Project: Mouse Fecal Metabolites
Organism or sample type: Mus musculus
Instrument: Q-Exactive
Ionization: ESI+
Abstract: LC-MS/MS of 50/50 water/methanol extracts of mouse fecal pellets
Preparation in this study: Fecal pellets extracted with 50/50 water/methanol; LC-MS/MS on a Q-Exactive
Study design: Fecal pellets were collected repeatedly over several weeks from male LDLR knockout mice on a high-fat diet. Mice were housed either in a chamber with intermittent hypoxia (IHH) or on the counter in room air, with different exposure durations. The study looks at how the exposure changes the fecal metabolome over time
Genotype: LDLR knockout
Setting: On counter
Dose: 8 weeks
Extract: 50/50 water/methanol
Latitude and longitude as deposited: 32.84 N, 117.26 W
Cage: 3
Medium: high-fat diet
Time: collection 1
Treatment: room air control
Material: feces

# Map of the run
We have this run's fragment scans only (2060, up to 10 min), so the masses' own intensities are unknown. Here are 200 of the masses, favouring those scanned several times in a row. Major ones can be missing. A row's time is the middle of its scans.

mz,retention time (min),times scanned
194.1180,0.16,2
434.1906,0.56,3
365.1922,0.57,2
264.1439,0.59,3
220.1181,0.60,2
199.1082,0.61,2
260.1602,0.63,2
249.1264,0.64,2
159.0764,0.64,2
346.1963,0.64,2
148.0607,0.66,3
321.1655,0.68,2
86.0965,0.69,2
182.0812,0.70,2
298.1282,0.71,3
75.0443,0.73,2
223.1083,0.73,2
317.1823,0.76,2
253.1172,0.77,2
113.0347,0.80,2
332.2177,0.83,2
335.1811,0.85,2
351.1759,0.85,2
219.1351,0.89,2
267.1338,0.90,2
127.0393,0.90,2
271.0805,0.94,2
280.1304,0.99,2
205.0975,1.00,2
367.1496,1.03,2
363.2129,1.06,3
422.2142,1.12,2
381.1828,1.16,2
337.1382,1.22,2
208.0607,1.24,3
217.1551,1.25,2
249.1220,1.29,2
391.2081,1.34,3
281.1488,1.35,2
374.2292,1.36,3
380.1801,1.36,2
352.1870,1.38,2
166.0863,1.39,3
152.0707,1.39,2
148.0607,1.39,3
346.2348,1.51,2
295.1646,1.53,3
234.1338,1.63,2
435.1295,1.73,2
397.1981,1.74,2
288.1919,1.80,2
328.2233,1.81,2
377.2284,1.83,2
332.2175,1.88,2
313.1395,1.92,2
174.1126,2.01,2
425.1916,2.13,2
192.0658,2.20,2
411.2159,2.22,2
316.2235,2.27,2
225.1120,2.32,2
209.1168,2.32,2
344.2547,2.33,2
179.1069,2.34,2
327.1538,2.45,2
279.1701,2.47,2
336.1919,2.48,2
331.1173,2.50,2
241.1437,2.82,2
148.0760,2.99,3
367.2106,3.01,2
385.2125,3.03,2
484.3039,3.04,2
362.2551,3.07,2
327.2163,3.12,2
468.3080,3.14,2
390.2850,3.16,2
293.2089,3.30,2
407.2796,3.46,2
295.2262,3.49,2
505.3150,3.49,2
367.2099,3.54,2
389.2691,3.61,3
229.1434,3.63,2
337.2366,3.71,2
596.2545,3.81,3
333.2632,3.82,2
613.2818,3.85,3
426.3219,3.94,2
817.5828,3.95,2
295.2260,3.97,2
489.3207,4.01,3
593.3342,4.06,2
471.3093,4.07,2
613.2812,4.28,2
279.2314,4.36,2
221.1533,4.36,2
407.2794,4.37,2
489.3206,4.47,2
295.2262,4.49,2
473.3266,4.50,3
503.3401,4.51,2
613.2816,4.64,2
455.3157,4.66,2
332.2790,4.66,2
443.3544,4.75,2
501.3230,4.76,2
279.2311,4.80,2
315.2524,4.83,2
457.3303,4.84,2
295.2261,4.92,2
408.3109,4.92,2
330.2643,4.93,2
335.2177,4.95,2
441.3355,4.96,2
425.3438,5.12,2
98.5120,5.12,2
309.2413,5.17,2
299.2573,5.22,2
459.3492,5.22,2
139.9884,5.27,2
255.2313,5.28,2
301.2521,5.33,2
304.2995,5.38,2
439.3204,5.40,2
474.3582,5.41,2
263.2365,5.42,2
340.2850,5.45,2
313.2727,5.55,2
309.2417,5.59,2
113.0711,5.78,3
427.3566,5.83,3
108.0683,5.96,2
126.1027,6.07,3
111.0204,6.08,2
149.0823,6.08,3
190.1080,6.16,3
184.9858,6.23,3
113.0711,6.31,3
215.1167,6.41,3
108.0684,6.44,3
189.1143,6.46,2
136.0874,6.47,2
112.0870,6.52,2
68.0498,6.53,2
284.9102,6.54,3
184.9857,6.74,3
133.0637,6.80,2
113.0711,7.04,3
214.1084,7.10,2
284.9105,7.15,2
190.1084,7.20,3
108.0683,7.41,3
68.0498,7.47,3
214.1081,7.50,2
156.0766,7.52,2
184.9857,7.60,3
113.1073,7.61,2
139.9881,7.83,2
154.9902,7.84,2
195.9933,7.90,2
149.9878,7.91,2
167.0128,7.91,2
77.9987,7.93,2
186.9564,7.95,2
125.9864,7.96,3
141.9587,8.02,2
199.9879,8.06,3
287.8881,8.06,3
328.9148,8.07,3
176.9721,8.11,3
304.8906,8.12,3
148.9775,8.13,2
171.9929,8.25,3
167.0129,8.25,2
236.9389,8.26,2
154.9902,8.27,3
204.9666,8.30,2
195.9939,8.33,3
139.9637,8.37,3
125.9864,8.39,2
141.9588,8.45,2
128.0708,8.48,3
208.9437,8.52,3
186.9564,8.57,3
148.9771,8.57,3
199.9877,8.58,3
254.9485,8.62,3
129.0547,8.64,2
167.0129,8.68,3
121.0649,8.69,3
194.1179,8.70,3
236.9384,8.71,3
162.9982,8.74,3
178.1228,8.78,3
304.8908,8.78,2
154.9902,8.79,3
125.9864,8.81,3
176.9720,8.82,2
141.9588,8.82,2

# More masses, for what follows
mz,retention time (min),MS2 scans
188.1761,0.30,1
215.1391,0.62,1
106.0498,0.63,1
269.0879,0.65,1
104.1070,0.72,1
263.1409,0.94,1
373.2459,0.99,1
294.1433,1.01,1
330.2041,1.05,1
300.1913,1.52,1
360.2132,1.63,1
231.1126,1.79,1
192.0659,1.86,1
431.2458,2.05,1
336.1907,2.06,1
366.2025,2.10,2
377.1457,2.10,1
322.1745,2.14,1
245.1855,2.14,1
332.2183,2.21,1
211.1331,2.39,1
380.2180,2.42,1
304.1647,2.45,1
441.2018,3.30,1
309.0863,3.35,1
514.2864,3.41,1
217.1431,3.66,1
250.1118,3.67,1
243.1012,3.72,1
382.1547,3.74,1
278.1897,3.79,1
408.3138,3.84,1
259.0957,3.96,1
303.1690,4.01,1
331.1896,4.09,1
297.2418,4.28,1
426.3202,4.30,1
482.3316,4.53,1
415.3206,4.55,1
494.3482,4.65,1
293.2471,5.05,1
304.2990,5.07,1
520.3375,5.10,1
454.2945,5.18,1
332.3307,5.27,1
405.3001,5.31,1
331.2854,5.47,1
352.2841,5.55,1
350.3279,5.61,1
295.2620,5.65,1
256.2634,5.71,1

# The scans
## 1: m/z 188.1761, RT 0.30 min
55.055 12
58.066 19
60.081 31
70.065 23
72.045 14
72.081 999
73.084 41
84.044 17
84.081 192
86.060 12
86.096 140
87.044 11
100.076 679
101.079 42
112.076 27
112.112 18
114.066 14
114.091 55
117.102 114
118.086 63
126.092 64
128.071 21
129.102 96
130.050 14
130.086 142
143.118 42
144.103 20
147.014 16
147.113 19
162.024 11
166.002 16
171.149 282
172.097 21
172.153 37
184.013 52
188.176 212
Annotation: Level 2: N1-Acetylspermidine | C9H21N3O | [M+H]+ | CC(=O)NCCCNCCCCN. Class: Organic acids and derivatives > Carboximidic acids and derivatives.
Peak formulas, by exact mass:
- 58.066: C3H8N+
- 60.081: C3H10N+
- 70.065: C4H8N+
- 72.045: C3H6NO+
- 72.081: C4H10N+
- 84.044: C4H6NO+
- 84.081: C5H10N+
- 86.096: C5H12N+
- 100.076: C5H10NO+ loss of C4H12N2
- 112.112: C7H14N+ loss of C2H8N2O
- 114.091: C6H12NO+ loss of C3H10N2
- 117.102: C5H13N2O+ loss of C4H9N
- 129.102: C6H13N2O+ loss of C3H9N
- 143.118: C7H15N2O+ loss of C2H7N
- 171.149: C9H19N2O+ loss of NH3
- 188.176: C9H22N3O+ precursor

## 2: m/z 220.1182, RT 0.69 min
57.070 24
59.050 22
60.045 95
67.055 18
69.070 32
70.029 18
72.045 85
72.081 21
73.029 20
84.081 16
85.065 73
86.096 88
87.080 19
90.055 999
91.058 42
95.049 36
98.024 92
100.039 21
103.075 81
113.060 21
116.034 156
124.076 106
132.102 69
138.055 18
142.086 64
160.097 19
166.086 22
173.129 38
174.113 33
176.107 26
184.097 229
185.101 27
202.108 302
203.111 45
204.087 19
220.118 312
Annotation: Putatively pantothenic acid (C9H17NO5, [M+H]+): CC(C)(CO)C(O)C(=O)NCCC(=O)O Isomers are not excluded. Compound class: Organooxygen compounds.
Peak formulas, by exact mass:
- 57.070: C4H9+
- 59.050: C3H7O+
- 67.055: C5H7+
- 69.070: C5H9+
- 70.029: C3H4NO+
- 72.045: C3H6NO+
- 73.029: C3H5O2+
- 85.065: C5H9O+
- 86.096: C5H12N+
- 87.080: C5H11O+
- 90.055: C3H8NO2+
- 95.049: C6H7O+
- 98.024: C4H4NO2+
- 100.039: C4H6NO2+
- 103.075: C5H11O2+
- 113.060: C6H9O2+
- 116.034: C4H6NO3+
- 124.076: C7H10NO+
- 142.086: C7H12NO2+ loss of C2H6O3
- 160.097: C7H14NO3+ loss of C2H4O2
- 166.086: C9H12NO2+ loss of 3 H2O
- 174.113: C8H16NO3+ loss of CH2O2
- 184.097: C9H14NO3+ loss of 2 H2O
- 202.108: C9H16NO4+ loss of H2O
- 220.118: C9H18NO5+ precursor

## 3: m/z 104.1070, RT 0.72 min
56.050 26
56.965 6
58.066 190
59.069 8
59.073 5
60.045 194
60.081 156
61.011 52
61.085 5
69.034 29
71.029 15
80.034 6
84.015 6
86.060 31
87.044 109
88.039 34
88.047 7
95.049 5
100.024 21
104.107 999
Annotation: [M]+ of C5H14NO, probably Choline, C[N+](C)(C)CCO. Likely class: Organonitrogen compounds.
Peak formulas, by exact mass:
- 56.050: C3H6N+
- 58.066: C3H8N+ dimethyliminium
- 60.045: C2H6NO+ loss of C3H8
- 60.081: C3H10N+ protonated trimethylamine
- 104.107: C5H14NO+ precursor
Candidates for C5H14NO [M]+, with the chance of each:
- Choline, C[N+](C)(C)CCO, p=83%
- other, p=17%

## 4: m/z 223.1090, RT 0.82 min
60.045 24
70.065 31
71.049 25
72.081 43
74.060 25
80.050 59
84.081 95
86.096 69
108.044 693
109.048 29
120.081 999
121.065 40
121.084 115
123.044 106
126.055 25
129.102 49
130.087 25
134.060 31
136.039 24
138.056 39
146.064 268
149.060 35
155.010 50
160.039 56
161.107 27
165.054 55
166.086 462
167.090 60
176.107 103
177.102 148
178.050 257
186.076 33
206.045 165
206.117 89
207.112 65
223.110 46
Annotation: Likely Glycyl-phenylalanine, NCC(=O)NC(Cc1ccccc1)C(=O)O or a close isomer (C11H14N2O3, [M+H]+). Likely class: Carboxylic acids and derivatives.
Peak formulas, by exact mass:
- 72.081: C4H10N+
- 80.050: C5H6N+
- 84.081: C5H10N+
- 86.096: C5H12N+
- 108.044: C6H6NO+
- 120.081: C8H10N+
- 123.044: C7H7O2+
- 160.039: C9H6NO2+
- 165.054: C9H9O3+ loss of C2H6N2
- 166.086: C9H12NO2+ loss of C2H3NO
- 177.102: C10H13N2O+ loss of CH2O2
- 178.050: C9H8NO3+ loss of C2H7N
- 223.110: C11H15N2O3+ precursor

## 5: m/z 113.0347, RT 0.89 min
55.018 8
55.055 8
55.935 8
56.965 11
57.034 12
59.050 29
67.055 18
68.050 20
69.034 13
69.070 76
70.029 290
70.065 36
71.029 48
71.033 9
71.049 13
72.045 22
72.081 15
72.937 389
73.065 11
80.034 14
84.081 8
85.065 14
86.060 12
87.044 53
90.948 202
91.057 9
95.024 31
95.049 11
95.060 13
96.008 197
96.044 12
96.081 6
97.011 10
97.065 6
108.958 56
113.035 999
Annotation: [M+H]+ of C4H4N2O2, probably Uracil, O=c1cc[nH]c(=O)[nH]1.

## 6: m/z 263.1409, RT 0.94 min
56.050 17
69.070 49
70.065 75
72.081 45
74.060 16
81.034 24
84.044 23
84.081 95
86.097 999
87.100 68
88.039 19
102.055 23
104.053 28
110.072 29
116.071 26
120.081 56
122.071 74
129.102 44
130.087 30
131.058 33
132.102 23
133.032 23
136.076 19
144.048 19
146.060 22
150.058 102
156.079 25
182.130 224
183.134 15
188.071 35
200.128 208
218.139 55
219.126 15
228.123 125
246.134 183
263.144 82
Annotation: C11H22N2O3S, [M+H]+: H-Ile-Met-OH or an isomer (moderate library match). CCC(C)C(N)C(=O)NC(CCSC)C(=O)O The isomer Leu-met (CSCCC(NC(=O)C(N)CC(C)C)C(=O)O) fits about as well. (Organic acids and derivatives > Carboxylic acids and derivatives).
Peak formulas, by exact mass:
- 56.050: C3H6N+
- 69.070: C5H9+
- 70.065: C4H8N+
- 72.081: C4H10N+
- 74.060: C3H8NO+
- 84.044: C4H6NO+
- 84.081: C5H10N+
- 86.097: C5H12N+
- 104.053: C4H10NS+
- 120.081: C8H10N+
- 129.102: C6H13N2O+
- 130.087: C6H12NO2+
- 133.032: C5H9O2S+
- 136.076: C8H10NO+
- 144.048: C6H10NOS+
- 150.058: C5H12NO2S+
- 263.144: C11H23N2O3S+ precursor

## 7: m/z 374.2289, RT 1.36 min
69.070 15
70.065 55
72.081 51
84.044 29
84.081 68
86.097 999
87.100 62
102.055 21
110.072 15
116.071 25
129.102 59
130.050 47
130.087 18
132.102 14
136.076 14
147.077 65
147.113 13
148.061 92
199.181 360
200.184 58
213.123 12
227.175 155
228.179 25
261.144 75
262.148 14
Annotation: Tentatively Ile-Ile-Glu, CCC(C)C(N)C(=O)NC(C(=O)NC(CCC(=O)O)C(=O)O)C(C)CC or a related isomer (C17H31N3O6, [M+H]+).
Peak formulas, by exact mass:
- 70.065: C4H8N+
- 72.081: C4H10N+
- 84.081: C5H10N+
- 86.097: C5H12N+
- 129.102: C6H13N2O+
- 130.050: C5H8NO3+
- 147.077: C5H11N2O3+
- 148.061: C5H10NO4+
- 199.181: C11H23N2O+
- 227.175: C12H23N2O2+
- 261.144: C11H21N2O5+
Candidates for C17H31N3O6 [M+H]+, with the chance of each:
- Ile-Ile-Glu, CCC(C)C(N)C(=O)NC(C(=O)NC(CCC(=O)O)C(=O)O)C(C)CC, p=16%
- Leu-Leu-Glu, CC(C)CC(N)C(=O)NC(CC(C)C)C(=O)NC(CCC(=O)O)C(=O)O, p=10%
- Ile-Leu-Glu, CCC(C)C(N)C(=O)NC(CC(C)C)C(=O)NC(CCC(=O)O)C(=O)O, p=7%
- Leu-Ile-Glu, CCC(C)C(NC(=O)C(N)CC(C)C)C(=O)NC(CCC(=O)O)C(=O)O, p=5%
- other, p=62%

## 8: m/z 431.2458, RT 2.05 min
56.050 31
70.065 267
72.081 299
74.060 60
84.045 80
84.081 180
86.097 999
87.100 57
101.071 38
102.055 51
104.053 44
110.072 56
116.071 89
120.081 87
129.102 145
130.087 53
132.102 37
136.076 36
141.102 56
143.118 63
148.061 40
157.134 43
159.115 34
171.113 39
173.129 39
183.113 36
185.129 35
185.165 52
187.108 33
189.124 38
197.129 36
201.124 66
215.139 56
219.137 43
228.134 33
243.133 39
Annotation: Tentatively CCC(C)C(N)C(=O)NC(C)C(=O)NC(C(=O)NC(CCC(=O)O)C(=O)O)C(C)C or a related isomer (C19H34N4O7, [M+H]+).
Peak formulas, by exact mass:
- 70.065: C4H8N+
- 72.081: C4H10N+
- 74.060: C3H8NO+
- 84.045: C4H6NO+
- 84.081: C5H10N+
- 86.097: C5H12N+
- 102.055: C4H8NO2+
- 110.072: C5H8N3+
- 116.071: C5H10NO2+
- 120.081: C8H10N+
- 129.102: C6H13N2O+
- 130.087: C6H12NO2+
- 141.102: C7H13N2O+
- 143.118: C7H15N2O+
- 157.134: C8H17N2O+
- 185.165: C10H21N2O+
- 201.124: C9H17N2O3+
- 215.139: C10H19N2O3+
- 219.137: C14H19O2+

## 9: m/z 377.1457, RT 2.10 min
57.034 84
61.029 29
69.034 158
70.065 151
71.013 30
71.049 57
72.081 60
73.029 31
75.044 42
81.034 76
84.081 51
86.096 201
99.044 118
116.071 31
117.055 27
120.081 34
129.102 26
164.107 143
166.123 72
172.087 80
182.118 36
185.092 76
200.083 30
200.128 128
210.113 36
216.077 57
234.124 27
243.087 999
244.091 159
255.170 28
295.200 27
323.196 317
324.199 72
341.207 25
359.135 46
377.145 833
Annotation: [M+H]+ of C17H20N4O6, probably Riboflavin, Cc1cc2nc3c(=O)[nH]c(=O)nc-3n(CC(O)C(O)C(O)CO)c2cc1C. Likely class: Pteridines and derivatives.
Peak formulas, by exact mass:
- 57.034: C3H5O+
- 69.034: C4H5O+
- 70.065: C4H8N+
- 71.049: C4H7O+
- 72.081: C4H10N+
- 75.044: C3H7O2+
- 81.034: C5H5O+
- 84.081: C5H10N+
- 86.096: C5H12N+
- 99.044: C5H7O2+
- 164.107: C10H14NO+
- 166.123: C10H16NO+
- 172.087: C10H10N3+
- 185.092: C8H13N2O3+
- 216.077: C11H10N3O2+
- 359.135: C17H19N4O5+ loss of H2O
- 377.145: C17H21N4O6+ precursor
Candidates for C17H20N4O6 [M+H]+, with the chance of each:
- Riboflavin, Cc1cc2nc3c(=O)[nH]c(=O)nc-3n(CC(O)C(O)C(O)CO)c2cc1C, p=81%
- Cc1cc2nc3[nH]c(=O)n(CC(O)C(O)C(O)CO)c(=O)c3nc2cc1C, p=4%
- other, p=15%

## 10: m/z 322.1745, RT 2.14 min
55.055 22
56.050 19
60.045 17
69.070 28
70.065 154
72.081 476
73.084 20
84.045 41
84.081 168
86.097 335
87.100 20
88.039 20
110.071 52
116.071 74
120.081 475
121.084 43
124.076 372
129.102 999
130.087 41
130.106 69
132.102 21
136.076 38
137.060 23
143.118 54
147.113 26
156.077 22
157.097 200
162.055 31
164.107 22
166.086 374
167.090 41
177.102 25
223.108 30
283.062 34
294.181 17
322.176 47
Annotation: Tentatively Val-Gly-Phe, CC(C)C(N)C(=O)NCC(=O)NC(Cc1ccccc1)C(=O)O or a related isomer (C16H23N3O4, [M+H]+). Likely class: Polypeptides.
Peak formulas, by exact mass:
- 70.065: C4H8N+
- 72.081: C4H10N+
- 84.045: C4H6NO+
- 84.081: C5H10N+
- 86.097: C5H12N+
- 110.071: C5H8N3+
- 116.071: C5H10NO2+
- 120.081: C8H10N+
- 124.076: C7H10NO+
- 129.102: C6H13N2O+
- 130.087: C6H12NO2+
- 143.118: C7H15N2O+
- 157.097: C7H13N2O2+
- 166.086: C9H12NO2+
- 322.176: C16H24N3O4+ precursor

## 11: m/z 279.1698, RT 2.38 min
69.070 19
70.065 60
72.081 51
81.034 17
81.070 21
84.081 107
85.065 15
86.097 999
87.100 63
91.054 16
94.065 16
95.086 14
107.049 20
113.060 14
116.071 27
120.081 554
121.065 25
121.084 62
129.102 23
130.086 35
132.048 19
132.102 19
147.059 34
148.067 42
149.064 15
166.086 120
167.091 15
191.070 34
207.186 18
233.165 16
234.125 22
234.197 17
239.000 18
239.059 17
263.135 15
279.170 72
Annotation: H-Leu-Phe-OH, C15H22N2O3, [M+H]+, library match (level 2). SMILES CC(C)CC(N)C(=O)NC(Cc1ccccc1)C(=O)O A positional isomer or stereoisomer could give the same spectrum. Belongs to Organic acids and derivatives > Carboxylic acids and derivatives.
Peak formulas, by exact mass:
- 69.070: C5H9+
- 70.065: C4H8N+
- 72.081: C4H10N+
- 81.070: C6H9+
- 84.081: C5H10N+
- 86.097: C5H12N+
- 95.086: C7H11+
- 116.071: C5H10NO2+
- 120.081: C8H10N+
- 129.102: C6H13N2O+
- 130.086: C6H12NO2+
- 132.102: C6H14NO2+
- 166.086: C9H12NO2+
- 279.170: C15H23N2O3+ precursor

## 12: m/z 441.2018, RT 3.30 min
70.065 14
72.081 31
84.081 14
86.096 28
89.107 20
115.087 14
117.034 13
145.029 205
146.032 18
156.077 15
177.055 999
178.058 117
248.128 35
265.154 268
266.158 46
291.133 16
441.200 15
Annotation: Putatively Diferuloyl putrescine (C24H28N2O6, [M+H]+): COc1cc(C=CC(=O)NCCCCNC(=O)C=Cc2ccc(O)c(OC)c2)ccc1O. (Benzenoids > Phenols).
Peak formulas, by exact mass:
- 115.087: C5H11N2O+
- 117.034: C8H5O+
- 145.029: C9H5O2+
- 177.055: C10H9O3+ feruloyl acylium
- 248.128: C14H18NO3+
- 265.154: C14H21N2O3+
- 291.133: C15H19N2O4+
- 441.200: C24H29N2O6+ precursor

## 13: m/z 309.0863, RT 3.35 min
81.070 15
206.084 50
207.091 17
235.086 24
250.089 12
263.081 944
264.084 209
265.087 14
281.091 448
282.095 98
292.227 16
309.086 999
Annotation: [M+H]+ of C17H12N2O4, probably Flazin, O=C(O)c1cc2c([nH]c3ccccc32)c(-c2ccc(CO)o2)n1.
Peak formulas, by exact mass:
- 263.081: C16H11N2O2+ loss of CH2O2
- 281.091: C16H13N2O3+ loss of CO
- 309.086: C17H13N2O4+ precursor
Candidates for C17H12N2O4 [M+H]+, with the chance of each:
- Flazin, O=C(O)c1cc2c([nH]c3ccccc32)c(-c2ccc(CO)o2)n1, p=75%
- other, p=25%

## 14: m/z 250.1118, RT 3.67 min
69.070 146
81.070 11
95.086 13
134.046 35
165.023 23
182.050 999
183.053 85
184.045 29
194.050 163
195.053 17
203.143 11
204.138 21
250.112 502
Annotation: Tentatively N-(3-methylbut-2-enyl)-2-methylsulfanyl-7H-purin-6-amine, CSc1nc(NCC=C(C)C)c2[nH]cnc2n1 (C11H15N5S, [M+H]+). Likely class: Imidazopyrimidines.
Peak formulas, by exact mass:
- 69.070: C5H9+
- 182.050: C6H8N5S+ loss of C5H8
- 194.050: C7H8N5S+ loss of C4H8
- 250.112: C11H16N5S+ precursor
Candidates for C11H15N5S [M+H]+, with the chance of each:
- N-(3-methylbut-2-enyl)-2-methylsulfanyl-7H-purin-6-amine, CSc1nc(NCC=C(C)C)c2[nH]cnc2n1, p=68%
- other, p=32%

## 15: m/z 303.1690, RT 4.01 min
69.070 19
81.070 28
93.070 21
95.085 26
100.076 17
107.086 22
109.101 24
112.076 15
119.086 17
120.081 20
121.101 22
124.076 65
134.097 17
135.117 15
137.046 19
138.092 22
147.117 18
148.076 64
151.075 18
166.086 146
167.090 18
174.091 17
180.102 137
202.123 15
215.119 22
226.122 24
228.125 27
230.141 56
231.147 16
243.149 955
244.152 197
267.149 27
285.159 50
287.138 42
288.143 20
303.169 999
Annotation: Tentatively CCC1=C(C)C(=O)NC1=Cc1[nH]c(C)c(CCC(=O)O)c1C or a related isomer (C17H22N2O3, [M+H]+). Likely class: Tetrapyrroles and derivatives.
Peak formulas, by exact mass:
- 124.076: C7H10NO+
- 148.076: C9H10NO+
- 166.086: C9H12NO2+
- 180.102: C10H14NO2+
- 243.149: C15H19N2O+ loss of C2H4O2
- 285.159: C17H21N2O2+ loss of H2O
- 287.138: C16H19N2O3+ loss of CH4
- 303.169: C17H23N2O3+ precursor
Candidates for C17H22N2O3 [M+H]+, with the chance of each:
- CCC1=C(C)C(=O)NC1=Cc1[nH]c(C)c(CCC(=O)O)c1C, p=29%
- CCC1=C(CC)C(=Cc2[nH]cc(CCC(=O)O)c2C)NC1=O, p=5%
- CCC1=C(C)C(=O)NC1=Cc1cc(C)c(CCCC(=O)O)[nH]1, p=4%
- other, p=62%

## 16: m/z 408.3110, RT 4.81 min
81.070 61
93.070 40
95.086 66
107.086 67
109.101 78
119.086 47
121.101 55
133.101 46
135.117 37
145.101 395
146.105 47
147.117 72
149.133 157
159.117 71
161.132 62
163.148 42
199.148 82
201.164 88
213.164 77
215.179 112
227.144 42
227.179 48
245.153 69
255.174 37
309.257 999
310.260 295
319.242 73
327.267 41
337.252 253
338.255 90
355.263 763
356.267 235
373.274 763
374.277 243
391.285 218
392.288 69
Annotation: Level 3: C24H38O4 | [M+NH4]+ | 12-Ketolithocholic acid or isomer | CC(CCC(=O)O)C1CCC2C3CCC4CC(O)CCC4(C)C3CC(=O)C12C. Compound class: Lipids and lipid-like molecules / Steroids and steroid derivatives.
Peak formulas, by exact mass:
- 81.070: C6H9+
- 93.070: C7H9+
- 95.086: C7H11+
- 107.086: C8H11+
- 109.101: C8H13+
- 119.086: C9H11+
- 133.101: C10H13+
- 135.117: C10H15+
- 145.101: C11H13+
- 147.117: C11H15+
- 149.133: C11H17+
- 159.117: C12H15+
- 161.132: C12H17+
- 163.148: C12H19+
- 199.148: C15H19+
- 201.164: C15H21+
- 213.164: C16H21+
- 215.179: C16H23+
- 309.257: C23H33+
- 337.252: C24H33O+
- 355.263: C24H35O2+ loss of 2 H2O + NH3
- 373.274: C24H37O3+ loss of H2O + NH3
- 391.285: C24H39O4+ loss of NH3

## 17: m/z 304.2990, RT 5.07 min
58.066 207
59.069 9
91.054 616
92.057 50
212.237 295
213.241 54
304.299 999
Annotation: Benzododecinium, CCCCCCCCCCCC[N+](C)(C)Cc1ccccc1 or a close isomer (C21H38N, [M]+). Likely class: Benzene and substituted derivatives.
Peak formulas, by exact mass:
- 58.066: C3H8N+
- 91.054: C7H7+
- 212.237: C14H30N+ loss of C7H8
- 304.299: C21H38N+ precursor

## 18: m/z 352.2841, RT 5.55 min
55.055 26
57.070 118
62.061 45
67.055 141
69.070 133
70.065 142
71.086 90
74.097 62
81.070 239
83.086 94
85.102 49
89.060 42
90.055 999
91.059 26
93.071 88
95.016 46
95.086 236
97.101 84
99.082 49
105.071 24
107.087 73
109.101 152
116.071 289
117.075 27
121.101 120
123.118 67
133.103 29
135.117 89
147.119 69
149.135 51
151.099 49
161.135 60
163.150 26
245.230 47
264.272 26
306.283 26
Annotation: Level 3: C21H37NO3 | [M+H]+ | FA 18:2 amide of alanine or isomer. (N-acyl amide).
Peak formulas, by exact mass:
- 55.055: C4H7+
- 57.070: C4H9+
- 62.061: C2H8NO+
- 67.055: C5H7+
- 69.070: C5H9+
- 71.086: C5H11+
- 81.070: C6H9+
- 83.086: C6H11+
- 90.055: C3H8NO2+
- 93.071: C7H9+
- 95.086: C7H11+
- 97.101: C7H13+
- 105.071: C8H9+
- 107.087: C8H11+
- 109.101: C8H13+
- 133.103: C10H13+
- 135.117: C10H15+

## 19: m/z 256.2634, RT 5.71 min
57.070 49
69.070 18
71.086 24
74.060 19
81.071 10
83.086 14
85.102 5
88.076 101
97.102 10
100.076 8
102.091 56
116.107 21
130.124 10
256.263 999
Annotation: Level 2: Palmitamide | C16H33NO | [M+H]+ | CCCCCCCCCCCCCCCC(N)=O In shorthand, FA 16:0 amide. Chain isomers are possible. (Lipids and lipid-like molecules > Fatty Acyls).
Peak formulas, by exact mass:
- 57.070: C4H9+
- 69.070: C5H9+
- 71.086: C5H11+
- 74.060: C3H8NO+
- 81.071: C6H9+
- 83.086: C6H11+
- 85.102: C6H13+
- 88.076: C4H10NO+
- 97.102: C7H13+
- 100.076: C5H10NO+
- 102.091: C5H12NO+
- 116.107: C6H14NO+
- 130.124: C7H16NO+
- 256.263: C16H34NO+ precursor

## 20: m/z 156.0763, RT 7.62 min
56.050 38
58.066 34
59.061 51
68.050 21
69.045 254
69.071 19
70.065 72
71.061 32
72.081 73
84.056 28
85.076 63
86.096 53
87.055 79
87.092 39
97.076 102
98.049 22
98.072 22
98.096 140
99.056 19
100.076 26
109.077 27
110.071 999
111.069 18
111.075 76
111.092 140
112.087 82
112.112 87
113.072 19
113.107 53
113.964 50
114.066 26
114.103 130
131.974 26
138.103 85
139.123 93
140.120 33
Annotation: Tentatively histidine, NC(Cc1c[nH]cn1)C(=O)O (C6H9N3O2, [M+H]+).
Peak formulas, by exact mass:
- 59.061: C2H7N2+ loss of C4H3NO2
- 69.045: C3H5N2+ loss of C3H5NO2
- 70.065: C4H8N+ loss of C2H2N2O2
- 72.081: C4H10N+ loss of C2N2O2
- 85.076: C4H9N2+ loss of C2HNO2
- 87.055: C3H7N2O+ loss of C3H3NO
- 97.076: C5H9N2+ loss of CHNO2
- 110.071: C5H8N3+ loss of CH2O2
- 112.087: C5H10N3+ loss of CO2
Candidates for C6H9N3O2 [M+H]+, with the chance of each:
- histidine, NC(Cc1c[nH]cn1)C(=O)O, p=63%
- other, p=37%

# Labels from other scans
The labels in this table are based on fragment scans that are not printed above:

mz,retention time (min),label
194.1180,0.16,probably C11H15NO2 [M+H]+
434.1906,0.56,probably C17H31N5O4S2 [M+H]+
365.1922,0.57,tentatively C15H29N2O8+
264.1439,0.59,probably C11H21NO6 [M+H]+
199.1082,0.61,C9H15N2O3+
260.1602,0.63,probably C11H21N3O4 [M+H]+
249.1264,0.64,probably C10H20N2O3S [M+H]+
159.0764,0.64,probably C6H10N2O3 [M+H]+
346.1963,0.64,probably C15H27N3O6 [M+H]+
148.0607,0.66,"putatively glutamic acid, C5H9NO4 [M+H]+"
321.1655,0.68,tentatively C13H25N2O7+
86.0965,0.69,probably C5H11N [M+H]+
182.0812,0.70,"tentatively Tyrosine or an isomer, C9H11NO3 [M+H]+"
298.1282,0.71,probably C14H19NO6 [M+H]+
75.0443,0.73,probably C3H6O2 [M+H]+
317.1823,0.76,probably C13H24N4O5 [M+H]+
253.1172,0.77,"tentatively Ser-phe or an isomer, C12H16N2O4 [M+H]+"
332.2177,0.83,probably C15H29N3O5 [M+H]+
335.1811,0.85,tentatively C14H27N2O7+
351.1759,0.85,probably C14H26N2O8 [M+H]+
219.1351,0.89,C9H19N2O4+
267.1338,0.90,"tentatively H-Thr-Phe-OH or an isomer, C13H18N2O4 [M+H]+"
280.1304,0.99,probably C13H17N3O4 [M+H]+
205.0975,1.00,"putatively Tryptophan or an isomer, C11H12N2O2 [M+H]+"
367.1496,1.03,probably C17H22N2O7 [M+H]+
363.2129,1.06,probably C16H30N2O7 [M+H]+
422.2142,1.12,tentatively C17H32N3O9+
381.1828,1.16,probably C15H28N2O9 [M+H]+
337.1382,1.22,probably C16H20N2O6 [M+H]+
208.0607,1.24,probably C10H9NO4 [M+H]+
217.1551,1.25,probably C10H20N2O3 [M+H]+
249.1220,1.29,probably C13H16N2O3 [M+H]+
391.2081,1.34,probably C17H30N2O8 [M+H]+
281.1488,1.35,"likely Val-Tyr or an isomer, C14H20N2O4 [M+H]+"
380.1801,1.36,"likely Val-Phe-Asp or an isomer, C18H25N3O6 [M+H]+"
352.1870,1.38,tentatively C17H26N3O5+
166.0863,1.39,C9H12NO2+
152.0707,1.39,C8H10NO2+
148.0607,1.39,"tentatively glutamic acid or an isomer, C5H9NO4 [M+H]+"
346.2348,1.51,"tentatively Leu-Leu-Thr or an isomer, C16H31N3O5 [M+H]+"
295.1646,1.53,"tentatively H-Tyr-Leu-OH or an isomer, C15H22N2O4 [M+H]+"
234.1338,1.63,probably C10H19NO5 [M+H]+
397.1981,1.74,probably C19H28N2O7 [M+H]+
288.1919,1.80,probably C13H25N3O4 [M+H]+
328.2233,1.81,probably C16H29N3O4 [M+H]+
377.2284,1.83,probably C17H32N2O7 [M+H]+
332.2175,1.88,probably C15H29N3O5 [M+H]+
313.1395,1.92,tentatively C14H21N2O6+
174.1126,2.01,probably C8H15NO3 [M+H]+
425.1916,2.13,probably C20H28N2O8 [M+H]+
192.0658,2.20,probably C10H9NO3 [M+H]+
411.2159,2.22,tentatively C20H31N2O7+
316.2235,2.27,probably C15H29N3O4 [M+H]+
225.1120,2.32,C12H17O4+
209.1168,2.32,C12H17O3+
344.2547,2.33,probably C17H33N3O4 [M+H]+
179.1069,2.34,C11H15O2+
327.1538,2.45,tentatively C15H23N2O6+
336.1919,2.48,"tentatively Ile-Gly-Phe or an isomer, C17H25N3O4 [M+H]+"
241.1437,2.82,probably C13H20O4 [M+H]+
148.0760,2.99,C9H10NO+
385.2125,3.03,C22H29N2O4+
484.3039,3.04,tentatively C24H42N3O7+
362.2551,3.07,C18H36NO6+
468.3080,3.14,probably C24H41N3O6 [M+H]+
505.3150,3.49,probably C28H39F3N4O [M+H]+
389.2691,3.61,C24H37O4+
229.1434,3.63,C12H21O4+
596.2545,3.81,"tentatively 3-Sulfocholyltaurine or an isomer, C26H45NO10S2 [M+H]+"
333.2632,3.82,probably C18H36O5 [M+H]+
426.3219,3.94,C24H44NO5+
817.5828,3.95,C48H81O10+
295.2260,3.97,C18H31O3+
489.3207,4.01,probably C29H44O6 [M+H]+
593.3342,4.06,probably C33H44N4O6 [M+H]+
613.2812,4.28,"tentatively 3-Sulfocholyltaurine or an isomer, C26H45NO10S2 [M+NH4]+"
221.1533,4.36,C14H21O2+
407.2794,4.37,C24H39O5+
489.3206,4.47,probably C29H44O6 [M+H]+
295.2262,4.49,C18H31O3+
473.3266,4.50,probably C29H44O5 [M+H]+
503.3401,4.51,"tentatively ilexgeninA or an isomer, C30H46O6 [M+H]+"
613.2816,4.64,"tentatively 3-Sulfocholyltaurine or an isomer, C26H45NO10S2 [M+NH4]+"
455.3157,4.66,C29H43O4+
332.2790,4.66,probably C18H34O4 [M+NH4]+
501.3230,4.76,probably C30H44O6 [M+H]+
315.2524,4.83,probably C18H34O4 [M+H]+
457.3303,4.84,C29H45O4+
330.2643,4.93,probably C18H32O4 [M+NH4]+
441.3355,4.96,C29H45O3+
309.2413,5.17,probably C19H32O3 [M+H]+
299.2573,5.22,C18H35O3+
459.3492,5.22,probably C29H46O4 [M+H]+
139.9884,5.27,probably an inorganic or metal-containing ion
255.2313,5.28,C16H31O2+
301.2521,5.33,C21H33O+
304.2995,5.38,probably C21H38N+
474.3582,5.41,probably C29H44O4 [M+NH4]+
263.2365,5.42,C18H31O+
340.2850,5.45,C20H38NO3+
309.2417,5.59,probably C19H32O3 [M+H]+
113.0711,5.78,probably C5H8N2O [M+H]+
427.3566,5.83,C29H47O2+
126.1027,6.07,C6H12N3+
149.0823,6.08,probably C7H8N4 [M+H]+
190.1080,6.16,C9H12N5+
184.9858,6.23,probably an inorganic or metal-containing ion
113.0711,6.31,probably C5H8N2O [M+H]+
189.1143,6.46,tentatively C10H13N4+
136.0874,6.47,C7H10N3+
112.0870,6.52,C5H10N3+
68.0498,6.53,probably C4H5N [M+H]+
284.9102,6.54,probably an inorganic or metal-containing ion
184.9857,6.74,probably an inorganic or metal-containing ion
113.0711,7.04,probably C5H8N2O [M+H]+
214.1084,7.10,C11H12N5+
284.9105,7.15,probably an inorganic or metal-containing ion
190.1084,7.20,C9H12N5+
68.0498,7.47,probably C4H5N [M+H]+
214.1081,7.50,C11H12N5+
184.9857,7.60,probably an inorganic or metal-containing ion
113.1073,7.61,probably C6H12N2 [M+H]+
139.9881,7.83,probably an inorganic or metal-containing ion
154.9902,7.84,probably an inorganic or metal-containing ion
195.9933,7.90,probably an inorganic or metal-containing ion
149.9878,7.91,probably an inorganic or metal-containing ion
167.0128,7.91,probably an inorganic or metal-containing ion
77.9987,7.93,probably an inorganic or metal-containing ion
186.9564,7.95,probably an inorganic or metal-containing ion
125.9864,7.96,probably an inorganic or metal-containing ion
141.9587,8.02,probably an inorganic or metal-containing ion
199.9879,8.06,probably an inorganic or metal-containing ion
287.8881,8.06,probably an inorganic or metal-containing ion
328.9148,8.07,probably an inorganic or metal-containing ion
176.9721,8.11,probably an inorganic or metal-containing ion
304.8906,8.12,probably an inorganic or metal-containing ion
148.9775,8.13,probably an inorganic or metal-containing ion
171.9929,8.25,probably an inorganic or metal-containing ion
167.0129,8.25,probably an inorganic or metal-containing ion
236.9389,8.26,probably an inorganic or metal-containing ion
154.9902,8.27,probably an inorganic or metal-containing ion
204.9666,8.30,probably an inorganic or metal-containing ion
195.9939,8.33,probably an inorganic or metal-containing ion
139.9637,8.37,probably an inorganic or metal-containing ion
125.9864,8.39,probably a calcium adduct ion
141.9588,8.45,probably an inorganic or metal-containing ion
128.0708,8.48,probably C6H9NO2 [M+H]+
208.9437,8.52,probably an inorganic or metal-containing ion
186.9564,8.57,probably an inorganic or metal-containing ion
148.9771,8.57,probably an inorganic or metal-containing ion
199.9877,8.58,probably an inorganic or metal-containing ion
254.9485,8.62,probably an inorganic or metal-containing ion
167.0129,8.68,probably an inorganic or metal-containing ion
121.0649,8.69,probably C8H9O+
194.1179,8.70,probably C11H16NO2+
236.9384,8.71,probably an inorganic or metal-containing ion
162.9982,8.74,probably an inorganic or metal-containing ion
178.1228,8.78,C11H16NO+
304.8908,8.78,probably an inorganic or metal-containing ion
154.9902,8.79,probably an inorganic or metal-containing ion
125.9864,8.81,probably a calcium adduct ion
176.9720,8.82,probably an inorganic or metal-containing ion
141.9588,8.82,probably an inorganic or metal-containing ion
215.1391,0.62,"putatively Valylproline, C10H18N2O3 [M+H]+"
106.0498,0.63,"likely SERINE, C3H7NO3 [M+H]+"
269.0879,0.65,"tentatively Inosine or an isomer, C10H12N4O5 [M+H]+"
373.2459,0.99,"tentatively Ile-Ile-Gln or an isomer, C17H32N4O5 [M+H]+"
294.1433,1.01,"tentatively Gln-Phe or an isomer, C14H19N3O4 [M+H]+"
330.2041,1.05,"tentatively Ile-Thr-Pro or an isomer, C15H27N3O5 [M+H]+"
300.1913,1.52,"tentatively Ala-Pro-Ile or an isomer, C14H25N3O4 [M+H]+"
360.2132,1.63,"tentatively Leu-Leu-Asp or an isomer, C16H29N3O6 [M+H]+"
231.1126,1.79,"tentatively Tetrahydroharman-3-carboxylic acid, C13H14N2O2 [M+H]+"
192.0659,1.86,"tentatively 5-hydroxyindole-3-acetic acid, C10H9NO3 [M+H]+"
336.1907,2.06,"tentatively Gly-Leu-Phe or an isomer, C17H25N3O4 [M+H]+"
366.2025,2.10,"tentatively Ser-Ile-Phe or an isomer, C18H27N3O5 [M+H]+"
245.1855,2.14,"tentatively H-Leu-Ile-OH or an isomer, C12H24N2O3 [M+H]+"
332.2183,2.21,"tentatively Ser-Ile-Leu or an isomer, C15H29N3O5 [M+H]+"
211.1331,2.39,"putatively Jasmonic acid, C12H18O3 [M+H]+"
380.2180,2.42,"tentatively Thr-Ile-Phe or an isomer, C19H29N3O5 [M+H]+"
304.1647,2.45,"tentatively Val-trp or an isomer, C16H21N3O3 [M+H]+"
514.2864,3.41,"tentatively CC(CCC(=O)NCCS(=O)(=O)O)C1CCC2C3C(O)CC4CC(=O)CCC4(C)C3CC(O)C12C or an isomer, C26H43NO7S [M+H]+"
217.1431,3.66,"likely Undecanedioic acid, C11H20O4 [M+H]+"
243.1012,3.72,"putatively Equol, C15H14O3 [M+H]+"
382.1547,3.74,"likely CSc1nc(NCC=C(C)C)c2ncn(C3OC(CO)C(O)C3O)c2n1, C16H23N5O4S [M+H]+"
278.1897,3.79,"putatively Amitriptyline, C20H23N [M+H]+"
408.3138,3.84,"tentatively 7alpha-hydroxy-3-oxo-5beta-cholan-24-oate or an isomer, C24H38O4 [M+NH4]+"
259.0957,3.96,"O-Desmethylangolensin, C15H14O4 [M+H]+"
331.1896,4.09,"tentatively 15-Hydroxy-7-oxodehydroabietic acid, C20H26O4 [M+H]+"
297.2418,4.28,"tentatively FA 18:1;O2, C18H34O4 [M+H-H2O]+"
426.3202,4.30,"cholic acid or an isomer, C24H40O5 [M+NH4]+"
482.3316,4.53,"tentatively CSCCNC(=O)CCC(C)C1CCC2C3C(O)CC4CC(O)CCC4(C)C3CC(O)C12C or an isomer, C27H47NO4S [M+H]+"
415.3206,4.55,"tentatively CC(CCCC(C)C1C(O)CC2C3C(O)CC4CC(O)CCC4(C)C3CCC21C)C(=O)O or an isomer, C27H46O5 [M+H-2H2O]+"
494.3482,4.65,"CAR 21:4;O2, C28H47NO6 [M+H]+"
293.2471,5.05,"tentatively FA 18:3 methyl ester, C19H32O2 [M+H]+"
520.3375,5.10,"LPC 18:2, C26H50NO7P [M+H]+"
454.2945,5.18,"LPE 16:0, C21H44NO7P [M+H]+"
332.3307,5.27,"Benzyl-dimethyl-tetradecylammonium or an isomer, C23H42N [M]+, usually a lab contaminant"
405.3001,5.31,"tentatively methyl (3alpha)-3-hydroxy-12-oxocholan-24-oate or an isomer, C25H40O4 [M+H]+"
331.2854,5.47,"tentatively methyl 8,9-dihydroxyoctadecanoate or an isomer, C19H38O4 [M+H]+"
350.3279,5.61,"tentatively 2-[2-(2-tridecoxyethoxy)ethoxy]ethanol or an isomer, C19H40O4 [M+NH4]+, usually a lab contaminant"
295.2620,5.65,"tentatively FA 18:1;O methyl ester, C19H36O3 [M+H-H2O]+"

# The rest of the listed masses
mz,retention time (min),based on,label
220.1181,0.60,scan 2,"putatively pantothenic acid, C9H17NO5 [M+H]+"
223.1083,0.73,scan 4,"likely Glycyl-phenylalanine or an isomer, C11H14N2O3 [M+H]+"
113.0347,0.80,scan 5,"likely Uracil, C4H4N2O2 [M+H]+"
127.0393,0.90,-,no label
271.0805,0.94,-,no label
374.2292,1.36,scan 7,"tentatively Ile-Ile-Glu or an isomer, C17H31N3O6 [M+H]+"
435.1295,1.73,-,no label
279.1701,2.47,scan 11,"putatively H-Leu-Phe-OH or an isomer, C15H22N2O3 [M+H]+"
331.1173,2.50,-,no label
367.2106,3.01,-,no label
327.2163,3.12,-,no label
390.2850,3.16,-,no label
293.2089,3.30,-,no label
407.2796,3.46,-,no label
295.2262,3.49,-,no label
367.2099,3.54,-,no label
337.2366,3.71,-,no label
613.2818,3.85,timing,probably [M+NH4]+ of the molecule that gives 596.2545 (tentatively 3-Sulfocholyltaurine or an isomer)
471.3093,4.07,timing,probably [M+H-H2O]+ of the molecule that gives 489.3207 (C29H44O6)
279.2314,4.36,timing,probably [M+H-2H2O]+ of the molecule that gives 297.2418 (tentatively FA 18:1;O2)
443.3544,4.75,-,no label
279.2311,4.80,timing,probably [M+H-2H2O]+ of the molecule that gives 315.2524 (C18H34O4)
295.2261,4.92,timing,probably [M+H-H2O]+ of the molecule that gives 330.2643 (C18H32O4)
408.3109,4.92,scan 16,"tentatively 12-Ketolithocholic acid or an isomer, C24H38O4 [M+NH4]+"
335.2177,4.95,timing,probably [M+Na]+ of the molecule that gives 330.2643 (C18H32O4)
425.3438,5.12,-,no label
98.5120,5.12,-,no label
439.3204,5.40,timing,probably [M+H-H2O]+ of the molecule that gives 474.3582 (C29H44O4)
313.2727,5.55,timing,"probably [M+H-H2O]+ of the molecule that gives 331.2854 (tentatively methyl 8,9-dihydroxyoctadecanoate or an isomer)"
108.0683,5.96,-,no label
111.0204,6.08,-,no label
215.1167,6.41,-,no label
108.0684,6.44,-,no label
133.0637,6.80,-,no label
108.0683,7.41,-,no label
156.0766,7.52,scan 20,"tentatively histidine, C6H9N3O2 [M+H]+"
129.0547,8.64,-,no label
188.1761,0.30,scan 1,"putatively N1-Acetylspermidine, C9H21N3O [M+H]+"
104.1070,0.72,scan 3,"likely Choline, C5H14NO [M]+"
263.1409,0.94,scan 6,"tentatively H-Ile-Met-OH or an isomer, C11H22N2O3S [M+H]+"
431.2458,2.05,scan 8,"tentatively CCC(C)C(N)C(=O)NC(C)C(=O)NC(C(=O)NC(CCC(=O)O)C(=O)O)C(C)C or an isomer, C19H34N4O7 [M+H]+"
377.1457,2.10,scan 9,"likely Riboflavin, C17H20N4O6 [M+H]+"
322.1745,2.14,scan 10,"tentatively Val-Gly-Phe or an isomer, C16H23N3O4 [M+H]+"
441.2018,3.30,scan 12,"putatively Diferuloyl putrescine, C24H28N2O6 [M+H]+"
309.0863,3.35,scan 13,"likely Flazin, C17H12N2O4 [M+H]+"
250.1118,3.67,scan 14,"tentatively N-(3-methylbut-2-enyl)-2-methylsulfanyl-7H-purin-6-amine, C11H15N5S [M+H]+"
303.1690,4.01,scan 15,"tentatively CCC1=C(C)C(=O)NC1=Cc1[nH]c(C)c(CCC(=O)O)c1C or an isomer, C17H22N2O3 [M+H]+"
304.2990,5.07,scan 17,"Benzododecinium or an isomer, C21H38N [M]+, usually a lab contaminant"
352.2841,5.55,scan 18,"tentatively FA 18:2 amide of alanine or an isomer, C21H37NO3 [M+H]+"
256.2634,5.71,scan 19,"putatively Palmitamide or an isomer, C16H33NO [M+H]+, usually a lab contaminant"

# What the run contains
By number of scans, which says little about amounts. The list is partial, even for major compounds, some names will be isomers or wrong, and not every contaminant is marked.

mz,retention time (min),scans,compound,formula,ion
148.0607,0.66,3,putatively glutamic acid,C5H9NO4,[M+H]+
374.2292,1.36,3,tentatively Ile-Ile-Glu or an isomer,C17H31N3O6,[M+H]+
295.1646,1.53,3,tentatively H-Tyr-Leu-OH or an isomer,C15H22N2O4,[M+H]+
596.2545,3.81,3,tentatively 3-Sulfocholyltaurine or an isomer,C26H45NO10S2,[M+H]+
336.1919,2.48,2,tentatively Ile-Gly-Phe or an isomer,C17H25N3O4,[M+H]+
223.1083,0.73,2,likely Glycyl-phenylalanine or an isomer,C11H14N2O3,[M+H]+
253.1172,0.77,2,tentatively Ser-phe or an isomer,C12H16N2O4,[M+H]+
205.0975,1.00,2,putatively Tryptophan or an isomer,C11H12N2O2,[M+H]+
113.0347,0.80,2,likely Uracil,C4H4N2O2,[M+H]+
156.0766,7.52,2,tentatively histidine,C6H9N3O2,[M+H]+
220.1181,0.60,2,putatively pantothenic acid,C9H17NO5,[M+H]+
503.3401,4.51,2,tentatively ilexgeninA or an isomer,C30H46O6,[M+H]+
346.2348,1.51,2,tentatively Leu-Leu-Thr or an isomer,C16H31N3O5,[M+H]+
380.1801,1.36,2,likely Val-Phe-Asp or an isomer,C18H25N3O6,[M+H]+
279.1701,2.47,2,putatively H-Leu-Phe-OH or an isomer,C15H22N2O3,[M+H]+
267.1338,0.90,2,tentatively H-Thr-Phe-OH or an isomer,C13H18N2O4,[M+H]+
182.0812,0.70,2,tentatively Tyrosine or an isomer,C9H11NO3,[M+H]+
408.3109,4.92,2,tentatively 12-Ketolithocholic acid or an isomer,C24H38O4,[M+NH4]+
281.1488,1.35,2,likely Val-Tyr or an isomer,C14H20N2O4,[M+H]+
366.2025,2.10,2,tentatively Ser-Ile-Phe or an isomer,C18H27N3O5,[M+H]+
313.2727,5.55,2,"tentatively methyl 8,9-dihydroxyoctadecanoate or an isomer",C19H38O4,probably [M+H-H2O]+
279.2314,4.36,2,tentatively FA 18:1;O2,C18H34O4,probably [M+H-2H2O]+
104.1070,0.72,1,likely Choline,C5H14NO,[M]+
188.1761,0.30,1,putatively N1-Acetylspermidine,C9H21N3O,[M+H]+
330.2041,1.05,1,tentatively Ile-Thr-Pro or an isomer,C15H27N3O5,[M+H]+
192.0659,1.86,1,tentatively 5-hydroxyindole-3-acetic acid,C10H9NO3,[M+H]+
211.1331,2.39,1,putatively Jasmonic acid,C12H18O3,[M+H]+
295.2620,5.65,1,tentatively FA 18:1;O methyl ester,C19H36O3,[M+H-H2O]+
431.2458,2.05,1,tentatively CCC(C)C(N)C(=O)NC(C)C(=O)NC(C(=O)NC(CCC(=O)O)C(=O)O)C(C)C or an isomer,C19H34N4O7,[M+H]+
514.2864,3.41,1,tentatively CC(CCC(=O)NCCS(=O)(=O)O)C1CCC2C3C(O)CC4CC(=O)CCC4(C)C3CC(O)C12C or an isomer,C26H43NO7S,[M+H]+
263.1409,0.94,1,tentatively H-Ile-Met-OH or an isomer,C11H22N2O3S,[M+H]+
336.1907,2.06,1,tentatively Gly-Leu-Phe or an isomer,C17H25N3O4,[M+H]+
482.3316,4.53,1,tentatively CSCCNC(=O)CCC(C)C1CCC2C3C(O)CC4CC(O)CCC4(C)C3CC(O)C12C or an isomer,C27H47NO4S,[M+H]+
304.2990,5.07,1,"Benzododecinium or an isomer, usually a lab contaminant",C21H38N,[M]+
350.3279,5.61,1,"tentatively 2-[2-(2-tridecoxyethoxy)ethoxy]ethanol or an isomer, usually a lab contaminant",C19H40O4,[M+NH4]+
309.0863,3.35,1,likely Flazin,C17H12N2O4,[M+H]+
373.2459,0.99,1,tentatively Ile-Ile-Gln or an isomer,C17H32N4O5,[M+H]+
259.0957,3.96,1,O-Desmethylangolensin,C15H14O4,[M+H]+
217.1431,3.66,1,likely Undecanedioic acid,C11H20O4,[M+H]+
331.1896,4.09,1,tentatively 15-Hydroxy-7-oxodehydroabietic acid,C20H26O4,[M+H]+
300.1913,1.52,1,tentatively Ala-Pro-Ile or an isomer,C14H25N3O4,[M+H]+
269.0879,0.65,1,tentatively Inosine or an isomer,C10H12N4O5,[M+H]+
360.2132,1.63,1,tentatively Leu-Leu-Asp or an isomer,C16H29N3O6,[M+H]+
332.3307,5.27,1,"Benzyl-dimethyl-tetradecylammonium or an isomer, usually a lab contaminant",C23H42N,[M]+
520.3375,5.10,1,LPC 18:2,C26H50NO7P,[M+H]+
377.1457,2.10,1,likely Riboflavin,C17H20N4O6,[M+H]+
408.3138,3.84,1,tentatively 7alpha-hydroxy-3-oxo-5beta-cholan-24-oate or an isomer,C24H38O4,[M+NH4]+
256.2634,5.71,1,"putatively Palmitamide or an isomer, usually a lab contaminant",C16H33NO,[M+H]+
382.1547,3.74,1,likely CSc1nc(NCC=C(C)C)c2ncn(C3OC(CO)C(O)C3O)c2n1,C16H23N5O4S,[M+H]+
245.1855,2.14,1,tentatively H-Leu-Ile-OH or an isomer,C12H24N2O3,[M+H]+
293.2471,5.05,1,tentatively FA 18:3 methyl ester,C19H32O2,[M+H]+
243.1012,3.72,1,putatively Equol,C15H14O3,[M+H]+
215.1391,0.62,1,putatively Valylproline,C10H18N2O3,[M+H]+
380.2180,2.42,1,tentatively Thr-Ile-Phe or an isomer,C19H29N3O5,[M+H]+
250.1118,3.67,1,tentatively N-(3-methylbut-2-enyl)-2-methylsulfanyl-7H-purin-6-amine,C11H15N5S,[M+H]+
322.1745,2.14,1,tentatively Val-Gly-Phe or an isomer,C16H23N3O4,[M+H]+
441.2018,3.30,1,putatively Diferuloyl putrescine,C24H28N2O6,[M+H]+
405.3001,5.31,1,tentatively methyl (3alpha)-3-hydroxy-12-oxocholan-24-oate or an isomer,C25H40O4,[M+H]+
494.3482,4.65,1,CAR 21:4;O2,C28H47NO6,[M+H]+
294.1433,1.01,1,tentatively Gln-Phe or an isomer,C14H19N3O4,[M+H]+
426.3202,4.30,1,cholic acid or an isomer,C24H40O5,[M+NH4]+
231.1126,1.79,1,tentatively Tetrahydroharman-3-carboxylic acid,C13H14N2O2,[M+H]+
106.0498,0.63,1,likely SERINE,C3H7NO3,[M+H]+
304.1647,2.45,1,tentatively Val-trp or an isomer,C16H21N3O3,[M+H]+
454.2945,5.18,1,LPE 16:0,C21H44NO7P,[M+H]+
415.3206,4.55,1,tentatively CC(CCCC(C)C1C(O)CC2C3C(O)CC4CC(O)CCC4(C)C3CCC21C)C(=O)O or an isomer,C27H46O5,[M+H-2H2O]+
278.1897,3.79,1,putatively Amitriptyline,C20H23N,[M+H]+
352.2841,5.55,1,tentatively FA 18:2 amide of alanine or an isomer,C21H37NO3,[M+H]+
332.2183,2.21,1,tentatively Ser-Ile-Leu or an isomer,C15H29N3O5,[M+H]+
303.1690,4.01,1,tentatively CCC1=C(C)C(=O)NC1=Cc1[nH]c(C)c(CCC(=O)O)c1C or an isomer,C17H22N2O3,[M+H]+